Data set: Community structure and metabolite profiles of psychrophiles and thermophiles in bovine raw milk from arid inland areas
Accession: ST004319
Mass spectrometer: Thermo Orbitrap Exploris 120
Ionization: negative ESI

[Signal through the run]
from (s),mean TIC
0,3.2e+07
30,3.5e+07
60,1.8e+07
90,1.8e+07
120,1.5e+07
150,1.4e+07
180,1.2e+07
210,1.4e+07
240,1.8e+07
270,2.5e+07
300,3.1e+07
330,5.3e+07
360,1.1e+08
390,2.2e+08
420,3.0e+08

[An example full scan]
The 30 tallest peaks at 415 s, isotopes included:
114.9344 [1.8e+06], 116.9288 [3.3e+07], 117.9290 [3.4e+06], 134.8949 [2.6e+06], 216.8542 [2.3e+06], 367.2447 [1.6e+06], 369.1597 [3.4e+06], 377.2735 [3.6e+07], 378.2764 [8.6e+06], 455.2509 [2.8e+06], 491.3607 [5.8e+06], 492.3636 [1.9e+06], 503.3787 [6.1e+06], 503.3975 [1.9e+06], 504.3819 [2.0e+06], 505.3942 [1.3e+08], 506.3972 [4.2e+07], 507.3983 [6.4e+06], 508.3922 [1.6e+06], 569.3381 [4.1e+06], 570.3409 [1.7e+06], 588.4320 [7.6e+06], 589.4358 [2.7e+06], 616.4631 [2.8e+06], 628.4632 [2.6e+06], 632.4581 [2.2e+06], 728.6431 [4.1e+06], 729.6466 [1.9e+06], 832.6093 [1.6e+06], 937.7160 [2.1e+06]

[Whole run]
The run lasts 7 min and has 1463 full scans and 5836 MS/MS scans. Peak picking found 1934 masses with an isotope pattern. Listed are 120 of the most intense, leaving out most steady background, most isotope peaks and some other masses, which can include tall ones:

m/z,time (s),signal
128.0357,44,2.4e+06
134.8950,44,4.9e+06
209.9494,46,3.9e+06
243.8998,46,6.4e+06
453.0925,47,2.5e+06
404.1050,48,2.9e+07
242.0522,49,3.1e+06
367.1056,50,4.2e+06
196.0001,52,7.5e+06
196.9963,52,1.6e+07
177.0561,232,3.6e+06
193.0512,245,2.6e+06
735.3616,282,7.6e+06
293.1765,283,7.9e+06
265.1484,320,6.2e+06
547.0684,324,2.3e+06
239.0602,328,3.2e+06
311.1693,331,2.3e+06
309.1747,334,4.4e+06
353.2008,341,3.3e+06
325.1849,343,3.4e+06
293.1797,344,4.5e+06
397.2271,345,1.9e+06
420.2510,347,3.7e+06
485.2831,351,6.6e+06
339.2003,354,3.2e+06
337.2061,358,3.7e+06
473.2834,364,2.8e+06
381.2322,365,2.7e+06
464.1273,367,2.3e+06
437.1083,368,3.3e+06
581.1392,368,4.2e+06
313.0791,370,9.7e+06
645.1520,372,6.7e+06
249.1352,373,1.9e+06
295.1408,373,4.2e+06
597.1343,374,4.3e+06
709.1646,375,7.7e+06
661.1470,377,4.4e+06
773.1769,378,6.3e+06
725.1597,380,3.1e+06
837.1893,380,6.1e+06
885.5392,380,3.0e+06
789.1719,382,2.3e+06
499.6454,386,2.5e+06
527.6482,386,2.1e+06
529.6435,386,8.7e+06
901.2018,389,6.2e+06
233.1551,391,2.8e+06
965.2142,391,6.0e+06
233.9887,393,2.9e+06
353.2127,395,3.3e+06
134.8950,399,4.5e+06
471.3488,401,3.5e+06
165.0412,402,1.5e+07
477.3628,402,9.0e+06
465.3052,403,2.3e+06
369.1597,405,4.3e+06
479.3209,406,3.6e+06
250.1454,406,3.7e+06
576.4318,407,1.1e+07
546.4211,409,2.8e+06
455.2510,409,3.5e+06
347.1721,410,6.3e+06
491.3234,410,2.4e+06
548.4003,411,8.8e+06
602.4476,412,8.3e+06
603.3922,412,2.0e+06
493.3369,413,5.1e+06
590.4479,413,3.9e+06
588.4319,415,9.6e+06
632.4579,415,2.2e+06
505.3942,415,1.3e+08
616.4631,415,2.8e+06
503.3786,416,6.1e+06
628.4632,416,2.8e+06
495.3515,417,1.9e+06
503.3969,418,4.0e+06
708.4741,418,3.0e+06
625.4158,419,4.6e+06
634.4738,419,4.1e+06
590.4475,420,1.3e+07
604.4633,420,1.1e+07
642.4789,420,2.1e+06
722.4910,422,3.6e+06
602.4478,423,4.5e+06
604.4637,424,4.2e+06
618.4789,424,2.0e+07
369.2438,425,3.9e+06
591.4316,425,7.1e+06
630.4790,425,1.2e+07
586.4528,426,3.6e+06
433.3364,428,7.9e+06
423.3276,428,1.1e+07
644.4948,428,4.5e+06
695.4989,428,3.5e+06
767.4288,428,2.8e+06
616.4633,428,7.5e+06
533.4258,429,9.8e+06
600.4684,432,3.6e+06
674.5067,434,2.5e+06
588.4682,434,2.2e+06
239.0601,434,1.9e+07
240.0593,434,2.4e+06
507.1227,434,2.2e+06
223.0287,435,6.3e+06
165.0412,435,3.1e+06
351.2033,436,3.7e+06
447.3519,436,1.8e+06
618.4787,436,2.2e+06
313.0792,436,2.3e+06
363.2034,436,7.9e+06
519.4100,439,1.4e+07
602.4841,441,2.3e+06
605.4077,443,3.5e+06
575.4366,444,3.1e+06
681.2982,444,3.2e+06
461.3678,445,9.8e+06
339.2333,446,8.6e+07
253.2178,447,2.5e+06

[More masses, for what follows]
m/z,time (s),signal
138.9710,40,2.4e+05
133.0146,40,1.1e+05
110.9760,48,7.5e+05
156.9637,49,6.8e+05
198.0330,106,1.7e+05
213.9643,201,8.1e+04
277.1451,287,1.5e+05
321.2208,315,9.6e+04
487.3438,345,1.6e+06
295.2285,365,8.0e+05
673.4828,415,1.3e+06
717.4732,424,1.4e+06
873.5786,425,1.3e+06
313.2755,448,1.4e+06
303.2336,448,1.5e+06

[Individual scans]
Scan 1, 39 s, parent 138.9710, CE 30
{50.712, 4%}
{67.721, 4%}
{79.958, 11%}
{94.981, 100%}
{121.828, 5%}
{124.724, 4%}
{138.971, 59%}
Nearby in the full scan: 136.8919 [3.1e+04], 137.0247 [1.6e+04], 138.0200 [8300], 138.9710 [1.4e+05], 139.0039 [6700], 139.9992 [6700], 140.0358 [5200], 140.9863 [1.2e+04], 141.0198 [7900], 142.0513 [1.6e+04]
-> Likely Sulfoacetic acid, O=C(O)CS(=O)(=O)O (C2H4O5S, [M-H]-). Class: Organic sulfonic acids and derivatives.
Peak formulas, by exact mass:
94.981: CH3O3S- (loss of CO2)
138.971: precursor
Candidates for C2H4O5S [M-H]-, with the chance of each:
Sulfoacetic acid, O=C(O)CS(=O)(=O)O 79%
something else 21%

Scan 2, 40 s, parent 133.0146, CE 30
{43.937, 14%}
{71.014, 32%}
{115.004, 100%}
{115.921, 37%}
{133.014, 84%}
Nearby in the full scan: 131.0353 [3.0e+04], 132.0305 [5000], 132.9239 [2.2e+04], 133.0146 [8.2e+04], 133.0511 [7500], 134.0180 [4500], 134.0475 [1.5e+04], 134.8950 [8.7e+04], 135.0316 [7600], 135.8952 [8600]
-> Likely Malic acid, O=C(O)CC(O)C(=O)O (C4H6O5, [M-H]-). A better scan would help confirm this.
Peak formulas, by exact mass:
71.014: C3H3O2- (loss of CH2O3)
115.004: C4H3O4- (loss of H2O)
133.014: precursor
Candidates for C4H6O5 [M-H]-, with the chance of each:
Malic acid, O=C(O)CC(O)C(=O)O 77%
2,3-dihydroxy-4-oxobutanoic acid, O=CC(O)C(O)C(=O)O 3%
something else 20%

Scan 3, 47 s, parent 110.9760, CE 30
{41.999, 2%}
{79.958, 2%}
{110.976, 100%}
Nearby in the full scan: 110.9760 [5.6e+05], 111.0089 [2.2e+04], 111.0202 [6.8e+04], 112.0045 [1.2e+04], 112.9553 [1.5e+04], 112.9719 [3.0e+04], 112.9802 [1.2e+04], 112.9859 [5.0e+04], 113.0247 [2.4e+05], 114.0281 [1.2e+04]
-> Likely Methyl bisulfate, COS(=O)(=O)O (CH4O4S, [M-H]-). Class: Organic sulfuric acids and derivatives.
Candidates for CH4O4S [M-H]-, with the chance of each:
Methyl bisulfate, COS(=O)(=O)O 80%
something else 20%

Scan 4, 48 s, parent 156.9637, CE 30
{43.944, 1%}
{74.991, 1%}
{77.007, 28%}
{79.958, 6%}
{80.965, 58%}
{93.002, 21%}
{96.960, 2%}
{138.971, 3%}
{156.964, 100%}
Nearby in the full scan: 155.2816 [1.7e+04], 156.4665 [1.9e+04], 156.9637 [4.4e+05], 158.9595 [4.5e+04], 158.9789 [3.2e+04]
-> [M-H]- of C2H6O4S2; best candidate, uncertain: 1-hydroxy-2-sulfosulfanylethane, O=S(=O)(O)SCCO. Class: Organic sulfuric acids and derivatives.
Peak formulas, by exact mass:
77.007: C2H5OS- (loss of SO3)
80.965: HO3S- (loss of C2H4OS)
93.002: C2H5O2S- (loss of O2S)
156.964: precursor
Candidates for C2H6O4S2 [M-H]-, with the chance of each:
1-hydroxy-2-sulfosulfanylethane, O=S(=O)(O)SCCO 68%
sulfosulfanyloxyethane, CCOSS(=O)(=O)O 6%
something else 26%

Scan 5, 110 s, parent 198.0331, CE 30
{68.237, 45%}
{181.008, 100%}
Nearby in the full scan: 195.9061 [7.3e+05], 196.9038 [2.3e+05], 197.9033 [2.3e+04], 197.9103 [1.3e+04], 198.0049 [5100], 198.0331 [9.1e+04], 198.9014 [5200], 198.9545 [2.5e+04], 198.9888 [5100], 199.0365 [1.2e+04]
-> [M-H]- of C9H10ClNO2; probably Fenclonine, NC(Cc1ccc(Cl)cc1)C(=O)O or a near isomer. Class: Carboxylic acids and derivatives. A better scan would help confirm this.
Peak formulas, by exact mass:
181.008: C9H6ClO2- (loss of NH3)
Candidates for C9H10ClNO2 [M-H]-, with the chance of each:
Fenclonine, NC(Cc1ccc(Cl)cc1)C(=O)O 43%
3-chloro-phenylalanine, NC(Cc1cccc(Cl)c1)C(=O)O 15%
2-Chloro-phenylalanine, NC(Cc1ccccc1Cl)C(=O)O 9%
something else 33%

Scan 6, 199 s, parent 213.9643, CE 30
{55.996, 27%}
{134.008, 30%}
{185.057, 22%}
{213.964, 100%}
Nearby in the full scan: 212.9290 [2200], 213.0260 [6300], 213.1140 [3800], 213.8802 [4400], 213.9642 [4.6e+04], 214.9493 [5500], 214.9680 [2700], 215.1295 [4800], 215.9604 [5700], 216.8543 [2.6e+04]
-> [M-H]- of C7H5NO3S2; best candidate, uncertain: 2-Benzothiazolesulfonic acid, O=S(=O)(O)c1nc2ccccc2s1.

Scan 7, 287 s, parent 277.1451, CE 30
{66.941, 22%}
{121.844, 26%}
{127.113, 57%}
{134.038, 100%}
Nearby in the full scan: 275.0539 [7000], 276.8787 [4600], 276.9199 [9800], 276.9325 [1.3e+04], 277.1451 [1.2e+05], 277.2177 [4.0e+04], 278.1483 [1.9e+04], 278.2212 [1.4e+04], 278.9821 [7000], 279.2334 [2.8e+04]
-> Tentatively MEHP, CCCCC(CC)COC(=O)c1ccccc1C(=O)O or a related isomer (C16H22O4, [M-H]-). Class: Benzene and substituted derivatives.
Peak formulas, by exact mass:
127.113: C8H15O-
134.038: C8H6O2-•
Candidates for C16H22O4 [M-H]-, with the chance of each:
MEHP, CCCCC(CC)COC(=O)c1ccccc1C(=O)O 38%
Octyl hydrogen phthalate, CCCCCCCCOC(=O)c1ccccc1C(=O)O 3%
something else 59%

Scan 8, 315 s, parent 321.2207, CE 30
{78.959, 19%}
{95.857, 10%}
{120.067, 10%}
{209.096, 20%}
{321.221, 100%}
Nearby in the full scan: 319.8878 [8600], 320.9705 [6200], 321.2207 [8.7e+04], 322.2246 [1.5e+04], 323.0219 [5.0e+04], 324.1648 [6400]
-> Tentatively Bis(2-ethylhexyl) phosphate, CCCCC(CC)COP(=O)(O)OCC(CC)CCCC or a related isomer (C16H35O4P, [M-H]-). Class: Organic phosphoric acids and derivatives.
Peak formulas, by exact mass:
78.959: O3P-
209.096: C8H18O4P-
321.221: precursor
Candidates for C16H35O4P [M-H]-, with the chance of each:
Bis(2-ethylhexyl) phosphate, CCCCC(CC)COP(=O)(O)OCC(CC)CCCC 43%
hexadecyl dihydrogen phosphate, CCCCCCCCCCCCCCCCOP(=O)(O)O 8%
dioctyl hydrogen phosphate, CCCCCCCCOP(=O)(O)OCCCCCCCC 6%
dioctan-2-yl hydrogen phosphate, CCCCCCC(C)OP(=O)(O)OC(C)CCCCCC 3%
something else 40%

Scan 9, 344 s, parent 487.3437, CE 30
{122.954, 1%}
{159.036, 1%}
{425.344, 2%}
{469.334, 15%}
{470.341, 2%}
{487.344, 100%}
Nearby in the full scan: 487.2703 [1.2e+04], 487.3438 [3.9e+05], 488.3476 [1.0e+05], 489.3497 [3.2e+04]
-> [M-H]- of C30H48O5; best candidate, uncertain: uncaric acid, CC1CCC2(C(=O)O)CCC3(C)C(=CCC4C5(C)CCC(O)C(C)(C)C5C(O)CC43C)C2C1(C)O. Class: Prenol lipids.
Peak formulas, by exact mass:
425.344: C29H45O2- (loss of CH2O3)
469.334: C30H45O4- (loss of H2O)
470.341: C30H46O4-•
487.344: precursor
Candidates for C30H48O5 [M-H]-, with the chance of each:
uncaric acid, CC1CCC2(C(=O)O)CCC3(C)C(=CCC4C5(C)CCC(O)C(C)(C)C5C(O)CC43C)C2C1(C)O 68%
CC1CCC2(C(=O)O)CCC3(C)C(=CCC4C5(C)CCC(O)(O)C(C)(C)C5CCC43C)C2C1(C)O 13%
something else 19%

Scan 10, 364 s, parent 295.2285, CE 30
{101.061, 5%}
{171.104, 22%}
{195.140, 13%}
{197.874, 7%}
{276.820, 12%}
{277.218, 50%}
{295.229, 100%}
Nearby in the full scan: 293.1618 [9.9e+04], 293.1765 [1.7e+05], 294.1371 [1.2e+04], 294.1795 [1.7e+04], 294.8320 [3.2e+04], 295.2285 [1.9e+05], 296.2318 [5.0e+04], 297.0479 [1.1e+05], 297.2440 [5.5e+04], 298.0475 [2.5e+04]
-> Tentatively the lipid FA 18:2;O (C18H32O3, [M-H]-).
Peak formulas, by exact mass:
101.061: C5H9O2-
171.104: C9H15O3-
195.140: C12H19O2-
277.218: C18H29O2- (loss of H2O)
295.229: precursor

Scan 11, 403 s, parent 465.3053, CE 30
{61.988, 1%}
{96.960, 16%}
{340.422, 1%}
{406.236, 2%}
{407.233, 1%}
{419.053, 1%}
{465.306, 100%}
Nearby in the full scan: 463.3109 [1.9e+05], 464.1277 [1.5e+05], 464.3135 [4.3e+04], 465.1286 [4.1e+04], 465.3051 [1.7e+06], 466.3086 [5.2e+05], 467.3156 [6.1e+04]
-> [M-H]- of C27H46O4S; best candidate, uncertain: cholesterol sulfate, CC(C)CCCC(C)C1CCC2C3CC=C4CC(OS(=O)(=O)O)CCC4(C)C3CCC12C. Class: Steroids and steroid derivatives.
Peak formulas, by exact mass:
96.960: HO4S-
465.306: precursor
Candidates for C27H46O4S [M-H]-, with the chance of each:
cholesterol sulfate, CC(C)CCCC(C)C1CCC2C3CC=C4CC(OS(=O)(=O)O)CCC4(C)C3CCC12C 52%
CC(CCC(C)(C)C)C1CCC2C3CC=C4CC(OS(=O)(=O)O)CCC4(C)C3CCC12C 8%
CC(C)CCCC(C)C1CC2C3CC=C4CC(OS(=O)(=O)O)CCC4(C)C3CCC2(C)C1 6%
CC(C)CCCC(C)C1CCC2C3CC=C4CCCC(OS(=O)(=O)O)C4(C)C3CCC12C 4%
5a-cholest-7-en-3b-ol sulfate, CC(C)CCCC(C)C1CCC2C3=CCC4CC(OS(=O)(=O)O)CCC4(C)C3CCC21C 3%
something else 27%

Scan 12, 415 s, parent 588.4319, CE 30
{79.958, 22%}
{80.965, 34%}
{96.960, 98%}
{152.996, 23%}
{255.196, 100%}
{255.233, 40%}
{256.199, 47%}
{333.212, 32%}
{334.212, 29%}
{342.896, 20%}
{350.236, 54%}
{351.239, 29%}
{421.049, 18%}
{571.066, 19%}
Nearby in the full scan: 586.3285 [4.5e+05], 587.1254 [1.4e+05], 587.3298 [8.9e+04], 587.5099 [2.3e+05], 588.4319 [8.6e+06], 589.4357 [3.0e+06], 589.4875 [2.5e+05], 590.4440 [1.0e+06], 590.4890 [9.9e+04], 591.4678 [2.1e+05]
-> Ion C32H62NO6S-, likely [M-H]- of C32H63NO6S; structure open. Class: Fatty Acyls.
Peak formulas, by exact mass:
80.965: HO3S-
96.960: HO4S-
255.196: C15H27O3-
255.233: C16H31O2-
333.212: C17H33O4S-
Candidates for C32H63NO6S [M-H]-, with the chance of each:
CC(C)CCCCCCCCCCCC(O)C(CS(=O)(=O)O)NC(=O)C(=O)CCCCCCCCCCC(C)C 51%
CCCCCC=CCCCCCCC(O)C(=O)NC(CS(=O)(=O)O)C(O)CCCCCCCCCCCCCC 20%
something else 29%

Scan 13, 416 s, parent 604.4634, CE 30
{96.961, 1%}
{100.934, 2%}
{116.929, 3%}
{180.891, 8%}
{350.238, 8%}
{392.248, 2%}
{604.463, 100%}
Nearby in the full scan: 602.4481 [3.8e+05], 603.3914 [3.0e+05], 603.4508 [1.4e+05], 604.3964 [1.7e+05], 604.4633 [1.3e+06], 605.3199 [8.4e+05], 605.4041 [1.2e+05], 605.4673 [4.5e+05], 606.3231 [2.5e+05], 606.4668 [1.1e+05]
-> Ion C33H66NO6S-, likely [M-H]- of C33H67NO6S; structure open.

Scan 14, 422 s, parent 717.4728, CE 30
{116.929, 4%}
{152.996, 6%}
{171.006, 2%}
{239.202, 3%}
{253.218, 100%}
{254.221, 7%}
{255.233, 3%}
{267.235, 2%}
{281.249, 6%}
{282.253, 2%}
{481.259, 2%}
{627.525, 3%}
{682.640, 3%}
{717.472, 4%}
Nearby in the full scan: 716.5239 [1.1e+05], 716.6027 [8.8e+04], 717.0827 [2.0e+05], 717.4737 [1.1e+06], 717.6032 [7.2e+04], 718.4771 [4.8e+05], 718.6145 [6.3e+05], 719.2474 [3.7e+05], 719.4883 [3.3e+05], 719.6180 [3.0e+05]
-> phosphatidylglycerol (or its isomer BMP); PG 16:1_16:1; C38H71O10P; [M-H]-.
Peak formulas, by exact mass:
152.996: C3H6O5P-
253.218: C16H29O2-
281.249: C18H33O2-
717.472: precursor

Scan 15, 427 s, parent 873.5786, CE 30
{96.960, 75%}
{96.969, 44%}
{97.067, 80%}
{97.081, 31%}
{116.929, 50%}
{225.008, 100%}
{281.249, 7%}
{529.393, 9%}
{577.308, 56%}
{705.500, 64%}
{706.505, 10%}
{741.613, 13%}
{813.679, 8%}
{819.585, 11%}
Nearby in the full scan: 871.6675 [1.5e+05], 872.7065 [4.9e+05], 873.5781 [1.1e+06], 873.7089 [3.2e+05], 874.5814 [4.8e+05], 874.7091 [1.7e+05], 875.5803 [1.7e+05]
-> Fragments are those of a sulfoquinovosyldiacylglycerol. Mass fits SQDG 38:2, C47H86O12S, as [M-H]-.
Peak formulas, by exact mass:
96.960: HO4S-
97.067: C6H9O-
225.008: C6H9O7S-
281.249: C18H33O2-
577.308: C28H49O10S-

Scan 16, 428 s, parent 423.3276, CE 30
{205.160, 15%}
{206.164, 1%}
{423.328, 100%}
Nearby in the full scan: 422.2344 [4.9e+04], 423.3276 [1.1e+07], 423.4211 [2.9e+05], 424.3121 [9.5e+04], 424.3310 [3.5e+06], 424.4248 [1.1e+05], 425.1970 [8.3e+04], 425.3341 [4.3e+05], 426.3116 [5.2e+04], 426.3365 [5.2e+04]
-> Ion C29H43O2-, likely [M-H]- of C29H44O2; structure open. Class: Benzene and substituted derivatives.
Peak formulas, by exact mass:
205.160: C14H21O-
423.328: precursor
Candidates for C29H44O2 [M-H]-, with the chance of each:
CC(C)(C)c1cc(Cc2cc(C(C)(C)C)cc(C(C)(C)C)c2O)c(O)c(C(C)(C)C)c1 21%
Antioxidant 702, CC(C)(C)c1cc(Cc2cc(C(C)(C)C)c(O)c(C(C)(C)C)c2)cc(C(C)(C)C)c1O 8%
CC(C)(C)CC(C)(C)c1ccc(O)c(Cc2cc(C(C)(C)CC(C)(C)C)ccc2O)c1 8%
CC(C)(C)c1cc(O)c(Cc2c(O)cc(C(C)(C)C)cc2C(C)(C)C)c(C(C)(C)C)c1 4%
something else 59%

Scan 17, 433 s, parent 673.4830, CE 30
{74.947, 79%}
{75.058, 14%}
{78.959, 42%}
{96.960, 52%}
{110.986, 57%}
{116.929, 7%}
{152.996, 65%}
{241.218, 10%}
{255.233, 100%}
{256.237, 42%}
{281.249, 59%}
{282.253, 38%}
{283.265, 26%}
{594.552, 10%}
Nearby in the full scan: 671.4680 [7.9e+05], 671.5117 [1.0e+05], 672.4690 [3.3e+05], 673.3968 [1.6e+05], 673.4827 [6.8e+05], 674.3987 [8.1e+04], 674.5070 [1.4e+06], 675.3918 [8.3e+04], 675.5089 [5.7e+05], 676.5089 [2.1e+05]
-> Fragments are those of a phosphatidic acid. Mass fits PA 16:0_18:1, C37H71O8P, as [M-H]-.
Peak formulas, by exact mass:
78.959: O3P-
110.986: CH4O4P-
152.996: C3H6O5P-
241.218: C15H29O2-
255.233: C16H31O2-
281.249: C18H33O2-
283.265: C18H35O2-

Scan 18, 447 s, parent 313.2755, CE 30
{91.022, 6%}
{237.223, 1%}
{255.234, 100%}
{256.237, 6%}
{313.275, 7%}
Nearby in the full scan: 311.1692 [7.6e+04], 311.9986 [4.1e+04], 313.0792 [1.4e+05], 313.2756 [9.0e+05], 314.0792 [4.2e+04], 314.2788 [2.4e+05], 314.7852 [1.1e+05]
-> Tentatively the lipid FA 19:0;O (C19H38O3, [M-H]-).
Peak formulas, by exact mass:
255.234: C16H31O2- (loss of C3H6O)
313.275: precursor

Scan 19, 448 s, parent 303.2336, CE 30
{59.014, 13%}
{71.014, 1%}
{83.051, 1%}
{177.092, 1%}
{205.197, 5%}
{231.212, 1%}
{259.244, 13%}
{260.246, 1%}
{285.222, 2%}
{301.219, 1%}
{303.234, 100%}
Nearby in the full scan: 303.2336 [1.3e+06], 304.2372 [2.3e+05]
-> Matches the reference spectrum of FA 20:4: C20H32O2, ion [M-H]-. Class: fatty acid.
Peak formulas, by exact mass:
59.014: C2H3O2-
71.014: C3H3O2-
83.051: C5H7O-
177.092: C11H13O2-
205.197: C15H25- (loss of C5H6O2)
231.212: C17H27- (loss of C3H4O2)
259.244: C19H31- (loss of CO2)
285.222: C20H29O- (loss of H2O)
303.234: precursor

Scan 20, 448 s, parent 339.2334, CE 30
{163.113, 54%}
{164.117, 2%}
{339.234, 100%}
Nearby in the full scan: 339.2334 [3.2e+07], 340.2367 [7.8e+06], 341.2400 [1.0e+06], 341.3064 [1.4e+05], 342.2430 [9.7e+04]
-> Likely 2,2`-Methylenebis(6-tert-butyl-p-cresol), Cc1cc(Cc2cc(C)cc(C(C)(C)C)c2O)c(O)c(C(C)(C)C)c1 (C23H32O2, [M-H]-). Class: Benzene and substituted derivatives.
Peak formulas, by exact mass:
163.113: C11H15O- from *c1cc(C)cc(C(C)(C)C)c1O
339.234: precursor
Candidates for C23H32O2 [M-H]-, with the chance of each:
2,2`-Methylenebis(6-tert-butyl-p-cresol), Cc1cc(Cc2cc(C)cc(C(C)(C)C)c2O)c(O)c(C(C)(C)C)c1 88%
something else 12%

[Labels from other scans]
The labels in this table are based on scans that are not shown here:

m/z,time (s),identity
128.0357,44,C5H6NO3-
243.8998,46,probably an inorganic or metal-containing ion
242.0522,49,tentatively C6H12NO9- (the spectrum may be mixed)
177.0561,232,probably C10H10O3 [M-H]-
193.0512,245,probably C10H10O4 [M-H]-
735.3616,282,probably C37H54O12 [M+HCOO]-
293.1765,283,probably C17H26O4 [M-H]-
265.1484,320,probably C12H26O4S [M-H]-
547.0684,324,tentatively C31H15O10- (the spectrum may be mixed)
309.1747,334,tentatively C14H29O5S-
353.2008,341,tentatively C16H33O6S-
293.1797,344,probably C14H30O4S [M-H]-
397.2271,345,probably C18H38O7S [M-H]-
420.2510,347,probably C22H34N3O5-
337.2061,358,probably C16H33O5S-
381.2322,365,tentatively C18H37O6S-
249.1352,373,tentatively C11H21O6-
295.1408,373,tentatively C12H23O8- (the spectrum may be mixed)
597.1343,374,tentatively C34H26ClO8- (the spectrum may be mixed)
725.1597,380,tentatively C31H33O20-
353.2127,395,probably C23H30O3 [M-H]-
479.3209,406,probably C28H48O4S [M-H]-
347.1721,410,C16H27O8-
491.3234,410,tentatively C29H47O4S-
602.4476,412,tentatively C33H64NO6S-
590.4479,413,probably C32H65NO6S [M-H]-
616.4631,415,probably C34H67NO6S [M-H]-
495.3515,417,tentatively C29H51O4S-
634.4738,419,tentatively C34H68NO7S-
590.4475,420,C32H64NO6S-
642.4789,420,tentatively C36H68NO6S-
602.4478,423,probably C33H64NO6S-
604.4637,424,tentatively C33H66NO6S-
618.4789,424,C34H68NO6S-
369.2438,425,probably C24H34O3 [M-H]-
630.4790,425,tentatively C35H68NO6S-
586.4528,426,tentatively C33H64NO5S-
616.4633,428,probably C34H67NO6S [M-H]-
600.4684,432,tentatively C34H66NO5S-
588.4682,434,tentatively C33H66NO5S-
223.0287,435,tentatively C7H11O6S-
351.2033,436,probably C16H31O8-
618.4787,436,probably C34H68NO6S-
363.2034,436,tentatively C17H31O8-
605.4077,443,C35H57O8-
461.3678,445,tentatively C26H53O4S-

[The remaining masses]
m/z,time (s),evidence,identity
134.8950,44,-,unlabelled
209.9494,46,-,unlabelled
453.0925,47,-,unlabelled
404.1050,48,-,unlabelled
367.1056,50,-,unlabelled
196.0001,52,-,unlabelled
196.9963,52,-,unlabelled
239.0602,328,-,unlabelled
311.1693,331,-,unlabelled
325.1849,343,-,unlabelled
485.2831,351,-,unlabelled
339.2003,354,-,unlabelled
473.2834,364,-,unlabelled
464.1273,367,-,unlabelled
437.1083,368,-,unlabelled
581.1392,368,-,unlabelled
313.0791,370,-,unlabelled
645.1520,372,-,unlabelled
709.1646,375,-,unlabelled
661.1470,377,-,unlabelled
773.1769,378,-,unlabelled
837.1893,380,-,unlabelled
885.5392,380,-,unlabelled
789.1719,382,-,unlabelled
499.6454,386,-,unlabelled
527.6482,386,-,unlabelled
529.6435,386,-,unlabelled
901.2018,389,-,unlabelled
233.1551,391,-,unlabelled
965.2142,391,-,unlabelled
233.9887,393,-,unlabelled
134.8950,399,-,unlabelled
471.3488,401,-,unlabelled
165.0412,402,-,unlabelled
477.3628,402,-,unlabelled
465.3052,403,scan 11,"tentatively cholesterol sulfate, C27H46O4S [M-H]-"
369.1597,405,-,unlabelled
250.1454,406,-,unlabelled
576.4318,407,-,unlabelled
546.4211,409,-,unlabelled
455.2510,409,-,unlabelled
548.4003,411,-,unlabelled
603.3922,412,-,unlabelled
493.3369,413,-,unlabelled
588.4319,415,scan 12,probably C32H63NO6S [M-H]-
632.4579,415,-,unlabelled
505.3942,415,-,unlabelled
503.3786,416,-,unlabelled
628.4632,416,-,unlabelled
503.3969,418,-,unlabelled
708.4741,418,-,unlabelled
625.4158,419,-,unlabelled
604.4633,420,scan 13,probably C33H67NO6S [M-H]-
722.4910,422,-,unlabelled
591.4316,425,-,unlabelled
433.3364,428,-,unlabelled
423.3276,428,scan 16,probably C29H44O2 [M-H]-
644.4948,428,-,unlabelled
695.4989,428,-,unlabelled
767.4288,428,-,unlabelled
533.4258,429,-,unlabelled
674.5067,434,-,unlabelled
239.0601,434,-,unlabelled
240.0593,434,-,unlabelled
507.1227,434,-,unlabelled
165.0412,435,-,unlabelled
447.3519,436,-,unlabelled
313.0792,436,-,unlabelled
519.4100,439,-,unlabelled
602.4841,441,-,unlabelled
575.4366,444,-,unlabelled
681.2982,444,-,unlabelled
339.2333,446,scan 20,"likely 2,2`-Methylenebis(6-tert-butyl-p-cresol), C23H32O2 [M-H]-, usually a lab contaminant"
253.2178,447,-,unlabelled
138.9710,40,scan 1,"likely Sulfoacetic acid, C2H4O5S [M-H]-"
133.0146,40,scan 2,"likely Malic acid, C4H6O5 [M-H]-"
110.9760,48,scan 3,"likely Methyl bisulfate, CH4O4S [M-H]-"
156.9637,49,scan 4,"tentatively 1-hydroxy-2-sulfosulfanylethane, C2H6O4S2 [M-H]-"
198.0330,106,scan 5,"likely Fenclonine or an isomer, C9H10ClNO2 [M-H]-, often an added standard"
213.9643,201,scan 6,"tentatively 2-Benzothiazolesulfonic acid, C7H5NO3S2 [M-H]-, usually a lab contaminant"
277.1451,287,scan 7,"tentatively MEHP or an isomer, C16H22O4 [M-H]-, usually a lab contaminant"
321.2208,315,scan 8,"tentatively Bis(2-ethylhexyl) phosphate or an isomer, C16H35O4P [M-H]-, usually a lab contaminant"
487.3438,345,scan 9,"tentatively uncaric acid, C30H48O5 [M-H]-"
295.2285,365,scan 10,"tentatively FA 18:2;O, C18H32O3 [M-H]-"
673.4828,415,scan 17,"PA 16:0_18:1, C37H71O8P [M-H]-"
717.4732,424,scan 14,"PG 16:1_16:1 or its isomer BMP, C38H71O10P [M-H]-"
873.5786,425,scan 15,"SQDG 38:2, C47H86O12S [M-H]-"
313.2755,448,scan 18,"tentatively FA 19:0;O, C19H38O3 [M-H]-"
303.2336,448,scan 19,"putatively FA 20:4, C20H32O2 [M-H]-"

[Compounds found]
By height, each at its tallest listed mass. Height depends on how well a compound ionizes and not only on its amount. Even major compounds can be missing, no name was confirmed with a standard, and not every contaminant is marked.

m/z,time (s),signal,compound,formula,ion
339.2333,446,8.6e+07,"likely 2,2`-Methylenebis(6-tert-butyl-p-cresol), usually a lab contaminant",C23H32O2,[M-H]-
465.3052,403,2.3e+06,tentatively cholesterol sulfate,C27H46O4S,[M-H]-
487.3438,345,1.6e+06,tentatively uncaric acid,C30H48O5,[M-H]-
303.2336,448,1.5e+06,putatively FA 20:4,C20H32O2,[M-H]-
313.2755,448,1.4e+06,tentatively FA 19:0;O,C19H38O3,[M-H]-
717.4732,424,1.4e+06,PG 16:1_16:1 or its isomer BMP,C38H71O10P,[M-H]-
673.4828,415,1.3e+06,PA 16:0_18:1,C37H71O8P,[M-H]-
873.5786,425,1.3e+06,SQDG 38:2,C47H86O12S,[M-H]-
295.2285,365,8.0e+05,tentatively FA 18:2;O,C18H32O3,[M-H]-
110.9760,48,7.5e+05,likely Methyl bisulfate,CH4O4S,[M-H]-
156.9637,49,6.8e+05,tentatively 1-hydroxy-2-sulfosulfanylethane,C2H6O4S2,[M-H]-
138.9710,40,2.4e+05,likely Sulfoacetic acid,C2H4O5S,[M-H]-
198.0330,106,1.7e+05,"likely Fenclonine or an isomer, often an added standard",C9H10ClNO2,[M-H]-
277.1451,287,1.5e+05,"tentatively MEHP or an isomer, usually a lab contaminant",C16H22O4,[M-H]-
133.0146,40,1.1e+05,likely Malic acid,C4H6O5,[M-H]-
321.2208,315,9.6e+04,"tentatively Bis(2-ethylhexyl) phosphate or an isomer, usually a lab contaminant",C16H35O4P,[M-H]-
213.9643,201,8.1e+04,"tentatively 2-Benzothiazolesulfonic acid, usually a lab contaminant",C7H5NO3S2,[M-H]-